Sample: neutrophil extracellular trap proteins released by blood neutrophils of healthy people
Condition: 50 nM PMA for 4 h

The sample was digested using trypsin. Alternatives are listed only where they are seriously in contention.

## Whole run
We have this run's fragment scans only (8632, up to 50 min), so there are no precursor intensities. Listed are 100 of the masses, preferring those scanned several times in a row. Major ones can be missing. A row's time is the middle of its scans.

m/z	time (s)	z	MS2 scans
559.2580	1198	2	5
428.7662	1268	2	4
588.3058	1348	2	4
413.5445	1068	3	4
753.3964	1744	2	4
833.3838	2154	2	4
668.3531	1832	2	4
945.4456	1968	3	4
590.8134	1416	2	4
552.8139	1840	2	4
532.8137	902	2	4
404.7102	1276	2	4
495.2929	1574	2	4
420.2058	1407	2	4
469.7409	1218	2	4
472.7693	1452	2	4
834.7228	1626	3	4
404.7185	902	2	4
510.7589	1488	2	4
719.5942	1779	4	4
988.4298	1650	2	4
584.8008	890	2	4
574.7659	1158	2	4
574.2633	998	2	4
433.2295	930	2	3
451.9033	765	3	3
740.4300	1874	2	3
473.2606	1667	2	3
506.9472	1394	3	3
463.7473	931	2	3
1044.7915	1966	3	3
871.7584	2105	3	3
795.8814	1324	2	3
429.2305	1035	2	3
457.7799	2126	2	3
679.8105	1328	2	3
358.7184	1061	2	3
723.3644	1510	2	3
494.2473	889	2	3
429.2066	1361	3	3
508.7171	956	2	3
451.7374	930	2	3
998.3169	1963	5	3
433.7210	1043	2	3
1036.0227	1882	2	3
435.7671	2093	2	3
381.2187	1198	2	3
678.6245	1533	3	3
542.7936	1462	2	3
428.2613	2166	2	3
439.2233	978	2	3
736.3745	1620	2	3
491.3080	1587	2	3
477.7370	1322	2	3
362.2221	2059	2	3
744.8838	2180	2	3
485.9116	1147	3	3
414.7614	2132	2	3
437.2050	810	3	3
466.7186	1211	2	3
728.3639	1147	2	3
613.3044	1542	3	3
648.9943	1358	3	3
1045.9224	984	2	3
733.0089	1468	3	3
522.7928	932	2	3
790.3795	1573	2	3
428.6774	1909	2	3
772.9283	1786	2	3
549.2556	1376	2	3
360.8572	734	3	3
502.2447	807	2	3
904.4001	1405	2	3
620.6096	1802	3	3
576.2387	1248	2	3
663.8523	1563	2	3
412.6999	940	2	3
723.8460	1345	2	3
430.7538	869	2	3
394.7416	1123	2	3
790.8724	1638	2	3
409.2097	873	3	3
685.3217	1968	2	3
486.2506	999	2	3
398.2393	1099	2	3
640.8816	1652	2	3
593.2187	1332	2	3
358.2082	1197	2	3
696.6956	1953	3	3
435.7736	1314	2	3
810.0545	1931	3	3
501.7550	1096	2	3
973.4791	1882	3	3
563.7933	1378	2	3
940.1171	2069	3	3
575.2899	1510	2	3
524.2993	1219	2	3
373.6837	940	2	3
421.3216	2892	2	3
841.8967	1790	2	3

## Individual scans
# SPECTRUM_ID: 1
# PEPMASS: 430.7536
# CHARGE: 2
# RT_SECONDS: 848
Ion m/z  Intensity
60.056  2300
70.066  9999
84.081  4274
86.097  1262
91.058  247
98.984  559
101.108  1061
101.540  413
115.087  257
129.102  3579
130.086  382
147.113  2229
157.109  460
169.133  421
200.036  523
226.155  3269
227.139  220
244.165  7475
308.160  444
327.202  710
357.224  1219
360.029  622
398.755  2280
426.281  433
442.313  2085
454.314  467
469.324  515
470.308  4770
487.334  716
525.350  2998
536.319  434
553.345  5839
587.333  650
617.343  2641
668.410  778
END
Candidates: {"RVTIM(ox)PK": "secure"}
Source protein: Histone H3.1 (H3C1, P68431) (or a close relative)
Peak annotations: 70.07 [P immonium] | 244.17 [y2] | 553.35 [b5-64] | 470.31 [b4] | 84.08 [K-17 immonium] | 129.10 [y1-18] | 226.16 [y2-18] | 617.34 [b5] | 398.76 [precursor-64^2] | 147.11 [y1] | 442.31 [a4] | 86.10 [L/I immonium] | 357.22 [b3] | 101.11 [K immonium] | 327.20 [y3-64] | 130.09 [y1-17] | 227.14 [y2-17]

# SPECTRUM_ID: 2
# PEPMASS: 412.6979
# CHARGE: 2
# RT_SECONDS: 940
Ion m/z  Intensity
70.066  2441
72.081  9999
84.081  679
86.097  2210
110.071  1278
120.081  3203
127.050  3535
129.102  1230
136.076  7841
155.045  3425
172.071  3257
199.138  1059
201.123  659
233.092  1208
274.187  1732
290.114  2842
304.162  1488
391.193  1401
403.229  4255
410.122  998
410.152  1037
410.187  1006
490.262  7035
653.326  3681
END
Candidates: {"GNYSERV": "secure"}
Source protein: Histone H2A type 1-B/E (H2AC4, P04908) (or a close relative)
Peak annotations: 72.08 [V immonium] | 136.08 [Y immonium] | 490.26 [y4] | 403.23 [y3] | 653.33 [y5] | 155.05 [b2-17] | 172.07 [b2] | 274.19 [y2]

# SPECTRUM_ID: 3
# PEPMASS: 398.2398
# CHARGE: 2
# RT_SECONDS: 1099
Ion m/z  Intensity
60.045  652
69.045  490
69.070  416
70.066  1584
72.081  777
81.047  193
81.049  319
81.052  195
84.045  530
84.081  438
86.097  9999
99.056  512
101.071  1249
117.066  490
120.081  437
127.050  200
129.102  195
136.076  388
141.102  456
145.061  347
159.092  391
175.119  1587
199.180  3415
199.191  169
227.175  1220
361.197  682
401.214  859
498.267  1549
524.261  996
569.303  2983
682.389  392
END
Candidates: {"IIAPPER": "probable"}
Source protein: Actin, cytoplasmic 2 (ACTG1, P63261) (or a close relative)
Peak annotations: 86.10 [L/I immonium] | 199.18 [a2] | 569.30 [y5] | 175.12 [y1] | 70.07 [P immonium] | 498.27 [y4] | 227.18 [b2] | 401.21 [y3] | 84.05 [E-18 immonium] | 682.39 [y6]

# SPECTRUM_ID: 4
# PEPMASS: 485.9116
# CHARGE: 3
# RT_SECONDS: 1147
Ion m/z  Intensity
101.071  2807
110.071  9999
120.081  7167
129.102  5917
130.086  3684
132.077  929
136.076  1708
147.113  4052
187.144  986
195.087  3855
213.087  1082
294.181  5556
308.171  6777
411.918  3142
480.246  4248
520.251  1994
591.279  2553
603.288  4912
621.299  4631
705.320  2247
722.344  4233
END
Candidates: {"LGHPDTLNQGEFK": "secure"}
Source protein: Protein S100-A9 (S100A9, P06702)
Peak annotations: 110.07 [H immonium] | 120.08 [F immonium] | 308.17 [b3] | 129.10 [y1-18] | 294.18 [y2] | 603.29 [b6-18] | 621.30 [b6] | 480.25 [y4] | 722.34 [y6] | 147.11 [y1] | 195.09 [int. GH] | 130.09 [y1-17] | 101.07 [Q immonium] | 591.28 [y5-17] | 705.32 [y6-17] | 520.25 [b5] | 213.09 [int. PD]

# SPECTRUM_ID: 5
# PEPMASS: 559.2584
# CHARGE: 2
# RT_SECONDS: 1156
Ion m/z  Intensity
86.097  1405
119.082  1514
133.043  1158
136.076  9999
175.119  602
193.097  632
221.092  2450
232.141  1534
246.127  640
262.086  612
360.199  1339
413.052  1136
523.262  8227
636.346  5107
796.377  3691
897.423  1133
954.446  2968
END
Candidates: {"YGTC(cam)IYQGR": "secure"}
Source protein: Neutrophil defensin 3 (DEFA3, P59666) (or a close relative)
Peak annotations: 136.08 [Y immonium] | 523.26 [y4] | 636.35 [y5] | 796.38 [y6] | 954.45 [y8] | 221.09 [b2] | 232.14 [y2] | 86.10 [L/I immonium] | 360.20 [y3] | 133.04 [C(cam) immonium] | 897.42 [y7] | 193.10 [a2] | 262.09 [int. TC(cam)] | 175.12 [y1]

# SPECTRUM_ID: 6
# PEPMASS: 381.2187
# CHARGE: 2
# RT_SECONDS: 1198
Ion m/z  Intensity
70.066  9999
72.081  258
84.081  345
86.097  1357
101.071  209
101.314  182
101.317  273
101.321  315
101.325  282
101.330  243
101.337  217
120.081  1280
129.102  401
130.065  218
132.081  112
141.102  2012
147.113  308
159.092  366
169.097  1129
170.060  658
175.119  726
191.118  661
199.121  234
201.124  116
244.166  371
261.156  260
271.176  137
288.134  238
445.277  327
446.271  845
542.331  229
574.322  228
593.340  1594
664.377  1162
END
Candidates: {"PAFSAIR": "probable"}
Source protein: Complement C1q subcomponent subunit A (C1QA, P02745)
Peak annotations: 70.07 [P immonium] | 141.10 [a2] | 593.34 [y5] | 86.10 [L/I immonium] | 120.08 [F immonium] | 664.38 [y6] | 169.10 [b2] | 446.27 [y4] | 175.12 [y1] | 271.18 [y2-17]

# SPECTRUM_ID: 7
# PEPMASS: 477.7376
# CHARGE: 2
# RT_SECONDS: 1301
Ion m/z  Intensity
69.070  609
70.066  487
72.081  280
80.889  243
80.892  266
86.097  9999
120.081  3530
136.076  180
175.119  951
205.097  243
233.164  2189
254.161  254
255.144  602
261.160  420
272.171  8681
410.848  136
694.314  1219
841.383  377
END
Candidates: {"IFGSYDPR": "secure"}
Source protein: Cathepsin G (CTSG, P08311)
Peak annotations: 86.10 [L/I immonium] | 272.17 [y2] | 120.08 [F immonium] | 233.16 [a2] | 694.31 [y6] | 175.12 [y1] | 255.14 [y2-17] | 70.07 [P immonium] | 261.16 [b2] | 841.38 [y7] | 254.16 [y2-18] | 205.10 [int. FG] | 136.08 [Y immonium]

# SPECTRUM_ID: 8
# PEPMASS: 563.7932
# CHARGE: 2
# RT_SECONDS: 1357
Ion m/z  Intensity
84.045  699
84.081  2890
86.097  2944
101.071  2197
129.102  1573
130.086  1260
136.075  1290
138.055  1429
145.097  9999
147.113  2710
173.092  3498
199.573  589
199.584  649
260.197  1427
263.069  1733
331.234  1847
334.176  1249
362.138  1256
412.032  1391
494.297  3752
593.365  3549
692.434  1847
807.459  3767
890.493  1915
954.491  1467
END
Candidates: {"TAM(ox)DVVYALK": "secure"}
Source protein: Histone H4 (H4C1, P62805)
Peak annotations: 145.10 [a2] | 807.46 [y7] | 494.30 [y4] | 593.37 [y5] | 173.09 [b2] | 86.10 [L/I immonium] | 84.08 [K-17 immonium] | 147.11 [y1] | 890.49 [y8-64] | 331.23 [y3] | 692.43 [y6] | 263.07 [int. M(ox)D] | 129.10 [y1-18] | 954.49 [y8] | 260.20 [y2] | 136.08 [Y immonium] | 130.09 [y1-17] | 362.14 [int. M(ox)DV] | 334.18 [int. VYA]

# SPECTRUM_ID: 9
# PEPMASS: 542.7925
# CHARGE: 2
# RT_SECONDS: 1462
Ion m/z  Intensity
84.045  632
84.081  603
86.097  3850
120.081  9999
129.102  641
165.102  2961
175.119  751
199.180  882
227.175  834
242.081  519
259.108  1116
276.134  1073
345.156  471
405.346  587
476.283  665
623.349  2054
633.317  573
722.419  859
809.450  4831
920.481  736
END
Candidates: {"FQSVFTVTR": "secure"}
Source protein: Complement C1q subcomponent subunit C (C1QC, P02747)
Peak annotations: 120.08 [F immonium] | 809.45 [y7] | 623.35 [y5] | 259.11 [b2-17] | 276.13 [b2] | 722.42 [y6] | 175.12 [y1] | 920.48 [y8-17] | 476.28 [y4] | 84.05 [Q-17 immonium] | 345.16 [b3-18]

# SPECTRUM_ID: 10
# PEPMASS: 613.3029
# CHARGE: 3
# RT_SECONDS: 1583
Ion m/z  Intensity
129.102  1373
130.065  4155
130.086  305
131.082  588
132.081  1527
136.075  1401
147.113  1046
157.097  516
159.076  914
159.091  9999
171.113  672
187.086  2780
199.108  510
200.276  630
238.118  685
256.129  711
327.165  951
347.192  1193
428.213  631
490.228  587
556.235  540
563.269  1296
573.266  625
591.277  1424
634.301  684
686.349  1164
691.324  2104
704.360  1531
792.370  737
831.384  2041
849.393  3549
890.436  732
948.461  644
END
Candidates: {"TPSAAYLWVGTGASEAEK": "secure"}
Source protein: Gelsolin (GSN, P06396)
Peak annotations: 159.09 [W immonium] | 849.39 [y9] | 691.32 [y7] | 831.38 [y9-18] | 704.36 [b7] | 591.28 [b6] | 136.08 [Y immonium] | 129.10 [y1-18] | 563.27 [y5] | 347.19 [y3] | 686.35 [b7-18] | 147.11 [y1] | 327.17 [int. PSAA] | 159.08 [int. SA] | 792.37 [y8] | 890.44 [b8] | 256.13 [int. PSA] | 238.12 [int. PSA-18] | 634.30 [y6] | 171.11 [a2] | 948.46 [y10] | 428.21 [b5] | 573.27 [b6-18] | 131.08 [int. SA-28] | 490.23 [int. PSAAY] | 157.10 [int. VG] | 199.11 [b2] | 130.09 [y1-17]

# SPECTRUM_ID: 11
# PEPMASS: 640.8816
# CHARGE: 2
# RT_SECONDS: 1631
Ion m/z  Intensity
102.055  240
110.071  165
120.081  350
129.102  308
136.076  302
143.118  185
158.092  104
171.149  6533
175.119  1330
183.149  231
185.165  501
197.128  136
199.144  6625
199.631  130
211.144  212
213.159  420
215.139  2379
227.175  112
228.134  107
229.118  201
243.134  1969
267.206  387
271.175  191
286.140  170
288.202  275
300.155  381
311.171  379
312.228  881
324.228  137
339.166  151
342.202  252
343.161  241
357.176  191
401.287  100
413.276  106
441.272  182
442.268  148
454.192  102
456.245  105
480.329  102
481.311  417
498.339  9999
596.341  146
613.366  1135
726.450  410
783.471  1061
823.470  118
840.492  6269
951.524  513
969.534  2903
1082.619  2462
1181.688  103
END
Candidates: {"VVLEGGIDPILR": "secure"}
Source protein: Myeloperoxidase (MPO, P05164)
Peak annotations: 498.34 [y4] | 199.14 [b2] | 171.15 [a2] | 840.49 [y8] | 969.53 [y9] | 1082.62 [y10] | 215.14 [int. LE-28] | 243.13 [int. LE] | 175.12 [y1] | 613.37 [y5] | 783.47 [y7] | 312.23 [b3] | 951.52 [y9-18] | 185.17 [int. VL-28] | 213.16 [int. VL] | 481.31 [y4-17] | 726.45 [y6] | 300.16 [int. LEG] | 288.20 [y2] | 342.20 [int. VLE] | 343.16 [int. GGID] | 102.06 [E immonium] | 183.15 [int. PI-28] | 211.14 [int. PI] | 229.12 [int. ID] | 271.18 [y2-17] | 357.18 [int. LEGG] | 441.27 [b4] | 286.14 [int. GID] | 596.34 [y5-17] | 324.23 [int. PIL] | 823.47 [y8-17] | 227.18 [int. IL] | 228.13 [int. GGI] | 413.28 [a4] | 158.09 [y1-17] | 1181.69 [y11] | 480.33 [y4-18] | 401.29 [y3]

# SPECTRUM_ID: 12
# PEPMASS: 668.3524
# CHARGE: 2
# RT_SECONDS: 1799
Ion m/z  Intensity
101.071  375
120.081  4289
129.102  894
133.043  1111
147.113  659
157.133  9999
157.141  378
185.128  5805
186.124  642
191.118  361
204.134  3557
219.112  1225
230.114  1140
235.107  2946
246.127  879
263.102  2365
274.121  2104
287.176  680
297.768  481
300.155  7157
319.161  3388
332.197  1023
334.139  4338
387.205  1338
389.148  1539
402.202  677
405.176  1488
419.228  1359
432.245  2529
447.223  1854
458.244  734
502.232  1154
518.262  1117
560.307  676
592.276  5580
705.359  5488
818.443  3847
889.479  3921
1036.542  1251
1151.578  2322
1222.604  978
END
Candidates: {"LADFALLC(cam)LDGK": "secure"}
Source protein: Lactotransferrin (LTF, P02788)
Peak annotations: 157.13 [a2] | 300.16 [b3] | 185.13 [b2] | 592.28 [y5] | 705.36 [y6] | 334.14 [int. ADF] | 120.08 [F immonium] | 889.48 [y8] | 818.44 [y7] | 204.13 [y2] | 319.16 [y3] | 235.11 [int. DF-28] | 432.25 [y4] | 263.10 [int. DF] | 1151.58 [y10] | 274.12 [int. LC(cam)] | 447.22 [b4] | 389.15 [int. C(cam)LD] | 405.18 [int. ADFA] | 419.23 [a4] | 387.21 [int. LLC(cam)] | 1036.54 [y9] | 219.11 [int. FA] | 502.23 [int. LC(cam)LD] | 518.26 [b5] | 133.04 [C(cam) immonium] | 332.20 [int. FAL] | 1222.60 [y11] | 129.10 [y1-18] | 246.13 [int. LC(cam)-28] | 458.24 [int. ALLC(cam)] | 147.11 [y1] | 186.12 [y2-18] | 191.12 [int. FA-28]

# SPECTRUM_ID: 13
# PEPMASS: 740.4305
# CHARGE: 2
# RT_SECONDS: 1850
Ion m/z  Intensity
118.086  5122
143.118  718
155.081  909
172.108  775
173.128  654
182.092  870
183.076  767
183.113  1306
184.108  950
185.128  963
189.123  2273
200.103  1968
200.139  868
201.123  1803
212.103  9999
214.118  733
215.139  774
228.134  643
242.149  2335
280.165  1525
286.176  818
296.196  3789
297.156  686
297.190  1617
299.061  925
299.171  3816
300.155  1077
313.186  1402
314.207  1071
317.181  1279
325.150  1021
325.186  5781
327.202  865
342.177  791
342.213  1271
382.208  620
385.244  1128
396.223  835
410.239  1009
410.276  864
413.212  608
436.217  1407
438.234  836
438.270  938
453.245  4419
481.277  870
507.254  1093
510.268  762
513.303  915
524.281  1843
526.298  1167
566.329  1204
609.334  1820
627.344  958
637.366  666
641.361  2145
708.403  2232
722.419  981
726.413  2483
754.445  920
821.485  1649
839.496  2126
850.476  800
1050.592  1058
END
Candidates: {"VTIAQGGVLPNIQAV": "secure"}
Source protein: Histone H2AX (H2AX, P16104) (or a close relative)
Peak annotations: 325.19 [int. LPN] | 118.09 [y1] | 453.25 [int. PNIQ] | 299.17 [y3-18] | 296.20 [b3-18] | 726.41 [b8] | 189.12 [y2] | 708.40 [b8-18] | 641.36 [y6] | 839.50 [b9] | 524.28 [int. PNIQA] | 609.33 [b7-18] | 201.12 [b2] | 821.49 [b9-18] | 313.19 [int. IAQ] | 183.11 [b2-18] | 317.18 [y3] | 385.24 [b4] | 300.16 [y3-17] | 314.21 [b3] | 1050.59 [b11] | 627.34 [b7] | 438.27 [int. LPNI] | 754.45 [y7] | 513.30 [b5] | 327.20 [int. GGVL] | 286.18 [int. TIA] | 342.18 [int. QGGV] | 214.12 [int. GGV] | 173.13 [a2]

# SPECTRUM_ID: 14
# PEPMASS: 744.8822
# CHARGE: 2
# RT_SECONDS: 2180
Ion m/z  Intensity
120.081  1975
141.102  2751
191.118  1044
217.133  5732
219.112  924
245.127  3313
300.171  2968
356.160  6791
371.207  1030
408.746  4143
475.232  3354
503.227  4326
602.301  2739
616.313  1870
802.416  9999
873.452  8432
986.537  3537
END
Candidates: {"(pyro)-QFPFLASIQNQGR": "probable"}
Source protein: Azurocidin (AZU1, P20160)
Peak annotations: 802.42 [y7] | 873.45 [y8] | 356.16 [b3] | 217.13 [int. FP-28] | 503.23 [b4] | 986.54 [y9] | 475.23 [a4] | 245.13 [int. FP] | 602.30 [y5] | 120.08 [F immonium] | 616.31 [b5]

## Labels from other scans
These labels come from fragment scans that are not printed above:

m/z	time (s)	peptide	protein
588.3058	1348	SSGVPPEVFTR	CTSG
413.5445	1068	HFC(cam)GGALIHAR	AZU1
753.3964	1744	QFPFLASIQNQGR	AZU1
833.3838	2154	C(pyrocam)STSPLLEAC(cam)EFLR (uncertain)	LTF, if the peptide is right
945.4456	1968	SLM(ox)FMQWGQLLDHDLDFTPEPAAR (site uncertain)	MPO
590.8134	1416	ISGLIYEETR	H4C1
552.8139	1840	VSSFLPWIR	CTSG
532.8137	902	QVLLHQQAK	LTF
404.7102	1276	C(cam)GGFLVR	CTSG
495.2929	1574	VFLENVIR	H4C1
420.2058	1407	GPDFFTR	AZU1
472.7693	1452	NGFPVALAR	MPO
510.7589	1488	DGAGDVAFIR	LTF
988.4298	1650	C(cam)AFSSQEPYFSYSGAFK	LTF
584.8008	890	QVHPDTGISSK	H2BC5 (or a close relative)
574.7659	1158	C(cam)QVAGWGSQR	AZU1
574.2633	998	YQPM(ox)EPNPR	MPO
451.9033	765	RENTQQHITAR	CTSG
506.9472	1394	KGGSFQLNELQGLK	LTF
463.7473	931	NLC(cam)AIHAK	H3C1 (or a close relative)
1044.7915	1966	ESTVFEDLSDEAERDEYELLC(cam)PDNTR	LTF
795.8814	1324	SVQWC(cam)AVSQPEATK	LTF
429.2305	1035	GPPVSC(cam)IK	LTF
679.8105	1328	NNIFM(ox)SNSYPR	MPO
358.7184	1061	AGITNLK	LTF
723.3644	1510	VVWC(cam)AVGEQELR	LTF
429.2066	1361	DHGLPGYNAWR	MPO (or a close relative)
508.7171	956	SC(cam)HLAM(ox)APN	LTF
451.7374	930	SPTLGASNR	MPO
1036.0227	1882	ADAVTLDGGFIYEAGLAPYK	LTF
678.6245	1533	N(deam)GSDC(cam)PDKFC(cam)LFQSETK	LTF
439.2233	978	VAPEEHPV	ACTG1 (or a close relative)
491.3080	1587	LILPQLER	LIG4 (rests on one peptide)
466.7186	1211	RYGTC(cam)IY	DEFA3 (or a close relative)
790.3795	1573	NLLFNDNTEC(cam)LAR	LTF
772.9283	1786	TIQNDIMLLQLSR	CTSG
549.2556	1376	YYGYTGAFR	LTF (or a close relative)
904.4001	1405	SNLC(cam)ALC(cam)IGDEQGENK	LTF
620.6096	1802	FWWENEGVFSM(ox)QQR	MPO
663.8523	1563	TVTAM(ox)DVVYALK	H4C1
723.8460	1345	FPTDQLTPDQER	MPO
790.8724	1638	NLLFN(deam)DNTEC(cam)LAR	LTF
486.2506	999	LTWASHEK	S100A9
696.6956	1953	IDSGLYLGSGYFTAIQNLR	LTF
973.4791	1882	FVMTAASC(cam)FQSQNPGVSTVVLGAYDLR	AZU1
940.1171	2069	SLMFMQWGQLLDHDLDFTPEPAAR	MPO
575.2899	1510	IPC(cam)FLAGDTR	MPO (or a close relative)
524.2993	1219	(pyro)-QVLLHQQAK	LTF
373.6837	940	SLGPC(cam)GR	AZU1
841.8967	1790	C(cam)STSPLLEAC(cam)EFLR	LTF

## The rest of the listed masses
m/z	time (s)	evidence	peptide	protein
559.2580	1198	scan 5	YGTC(cam)IYQGR	DEFA3 (or a close relative)
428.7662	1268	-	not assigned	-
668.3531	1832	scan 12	LADFALLC(cam)LDGK	LTF
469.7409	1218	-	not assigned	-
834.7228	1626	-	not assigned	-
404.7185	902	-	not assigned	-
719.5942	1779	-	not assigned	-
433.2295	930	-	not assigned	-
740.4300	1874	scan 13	VTIAQGGVLPNIQAV	H2AX (or a close relative)
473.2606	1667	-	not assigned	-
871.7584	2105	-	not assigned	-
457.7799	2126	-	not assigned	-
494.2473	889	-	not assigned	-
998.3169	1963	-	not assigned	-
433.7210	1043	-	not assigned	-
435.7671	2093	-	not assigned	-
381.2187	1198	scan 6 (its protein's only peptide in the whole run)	PAFSAIR	C1QA (rests on one peptide)
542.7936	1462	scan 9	FQSVFTVTR	C1QC
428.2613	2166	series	probably an ethoxylated polymer, one of a series with steps of C2H4O	-
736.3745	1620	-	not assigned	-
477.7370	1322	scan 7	IFGSYDPR	CTSG
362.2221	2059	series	probably an ethoxylated polymer, one of a series with steps of C2H4O	-
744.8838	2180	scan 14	(pyro)-QFPFLASIQNQGR	AZU1
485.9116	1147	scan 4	LGHPDTLNQGEFK	S100A9
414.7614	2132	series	probably an ethoxylated polymer, one of a series with steps of C2H4O	-
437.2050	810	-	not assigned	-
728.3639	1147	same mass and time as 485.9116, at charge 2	LGHPDTLNQGEFK	S100A9
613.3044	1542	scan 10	TPSAAYLWVGTGASEAEK	GSN
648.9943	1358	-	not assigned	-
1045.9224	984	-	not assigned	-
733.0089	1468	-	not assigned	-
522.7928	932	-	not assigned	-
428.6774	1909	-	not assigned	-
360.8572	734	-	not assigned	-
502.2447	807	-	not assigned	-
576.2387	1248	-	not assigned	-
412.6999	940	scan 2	GNYSERV	H2AC4 (or a close relative)
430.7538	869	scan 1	RVTIM(ox)PK	H3C1 (or a close relative)
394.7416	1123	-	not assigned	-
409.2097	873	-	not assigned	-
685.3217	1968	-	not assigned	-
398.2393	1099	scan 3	IIAPPER	ACTG1 (or a close relative)
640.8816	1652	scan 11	VVLEGGIDPILR	MPO
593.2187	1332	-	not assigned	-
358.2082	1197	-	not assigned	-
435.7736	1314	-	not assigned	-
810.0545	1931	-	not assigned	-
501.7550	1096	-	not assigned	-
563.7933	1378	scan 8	TAM(ox)DVVYALK	H4C1
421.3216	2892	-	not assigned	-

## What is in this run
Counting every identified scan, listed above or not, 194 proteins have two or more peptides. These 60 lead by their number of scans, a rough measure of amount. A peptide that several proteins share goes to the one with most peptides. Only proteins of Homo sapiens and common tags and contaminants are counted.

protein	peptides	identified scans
Lactotransferrin (LTF, P02788)	128	256
Myeloperoxidase (MPO, P05164)	99	192
Actin, cytoplasmic 2 (ACTG1, P63261)	67	102
Azurocidin (AZU1, P20160)	48	97
Apolipoprotein B-100 (APOB, P04114)	84	91
Complement C3 (C3, P01024)	70	81
Cathepsin G (CTSG, P08311)	45	75
Albumin (ALB, P02768)	46	68
Neutrophil elastase (ELANE, P08246)	38	64
Myosin-9 (MYH9, P35579)	55	63
Ceruloplasmin (CP, P00450)	38	42
Protein S100-A9 (S100A9, P06702)	23	42
Annexin A1 (ANXA1, P04083)	34	39
Histone H2B type 1-D (H2BC5, P58876) (or a close relative)	17	39
Gelsolin (GSN, P06396)	34	37
Histone H4 (H4C1, P62805)	19	37
Annexin A6 (ANXA6, P08133)	31	35
Inter-alpha-trypsin inhibitor heavy chain H2 (ITIH2, P19823)	29	33
Alpha-actinin-1 (ACTN1, P12814)	26	32
Integrin beta-2 (ITGB2, P05107)	26	30
Inter-alpha-trypsin inhibitor heavy chain H1 (ITIH1, P19827)	24	30
Histone H2AX (H2AX, P16104) (or a close relative)	19	30
Pyruvate kinase PKM (PKM, P14618)	27	29
Keratin, type I cytoskeletal 10 (KRT10, P13645), a common contaminant	22	29
Filamin-A (FLNA, P21333)	28	28
Integrin alpha-M (ITGAM, P11215)	27	28
Myeloid cell nuclear differentiation antigen (MNDA, P41218)	20	27
Plastin-2 (LCP1, P13796)	21	26
Annexin A3 (ANXA3, P12429)	22	25
Coronin-1A (CORO1A, P31146)	23	24
Transketolase (TKT, P29401)	19	24
Protein S100-A8 (S100A8, P05109)	15	24
Complement factor B (CFB, P00751)	19	22
Glyceraldehyde-3-phosphate dehydrogenase (GAPDH, P04406)	18	22
Trypsin (P00761, Sus scrofa), a common contaminant	10	22
Neutrophil defensin 3 (DEFA3, P59666) (or a close relative)	7	22
Keratin, type II cytoskeletal 1 (KRT1, P04264), a common contaminant	17	21
Histone H3.1 (H3C1, P68431) (or a close relative)	15	21
Keratin, type I cytoskeletal 9 (KRT9, P35527), a common contaminant	13	17
Major vault protein (MVP, Q14764)	16	16
Vimentin (VIM, P08670)	16	16
Heat shock 70 kDa protein 1A (HSPA1A, P0DMV8)	16	16
Plasminogen (PLG, P00747)	15	16
Profilin-1 (PFN1, P07737)	13	15
Immunoglobulin gamma-1 heavy chain (P0DOX5) (or a close relative)	13	15
Alpha-1-antitrypsin (SERPINA1, P01009)	14	14
Alpha-1-antichymotrypsin (SERPINA3, P01011)	13	14
Adenylyl cyclase-associated protein 1 (CAP1, Q01518)	13	14
Annexin A4 (ANXA4, P09525)	13	14
Apolipoprotein A-I (APOA1, P02647)	13	14
Keratin, type II cytoskeletal 2 epidermal (KRT2, P35908), a common contaminant	13	13
Eosinophil cationic protein (RNASE3, P12724)	12	13
Hexokinase-3 (HK3, P52790)	12	12
Fructose-bisphosphate aldolase A (ALDOA, P04075)	11	12
Annexin A11 (ANXA11, P50995)	11	12
14-3-3 protein zeta/delta (YWHAZ, P63104)	10	12
Immunoglobulin kappa constant (IGKC, P01834) (or a close relative)	8	12
Lysozyme C (LYZ, P61626)	8	12
Protein S100-A12 (S100A12, P80511)	6	12
Vinculin (VCL, P18206)	11	11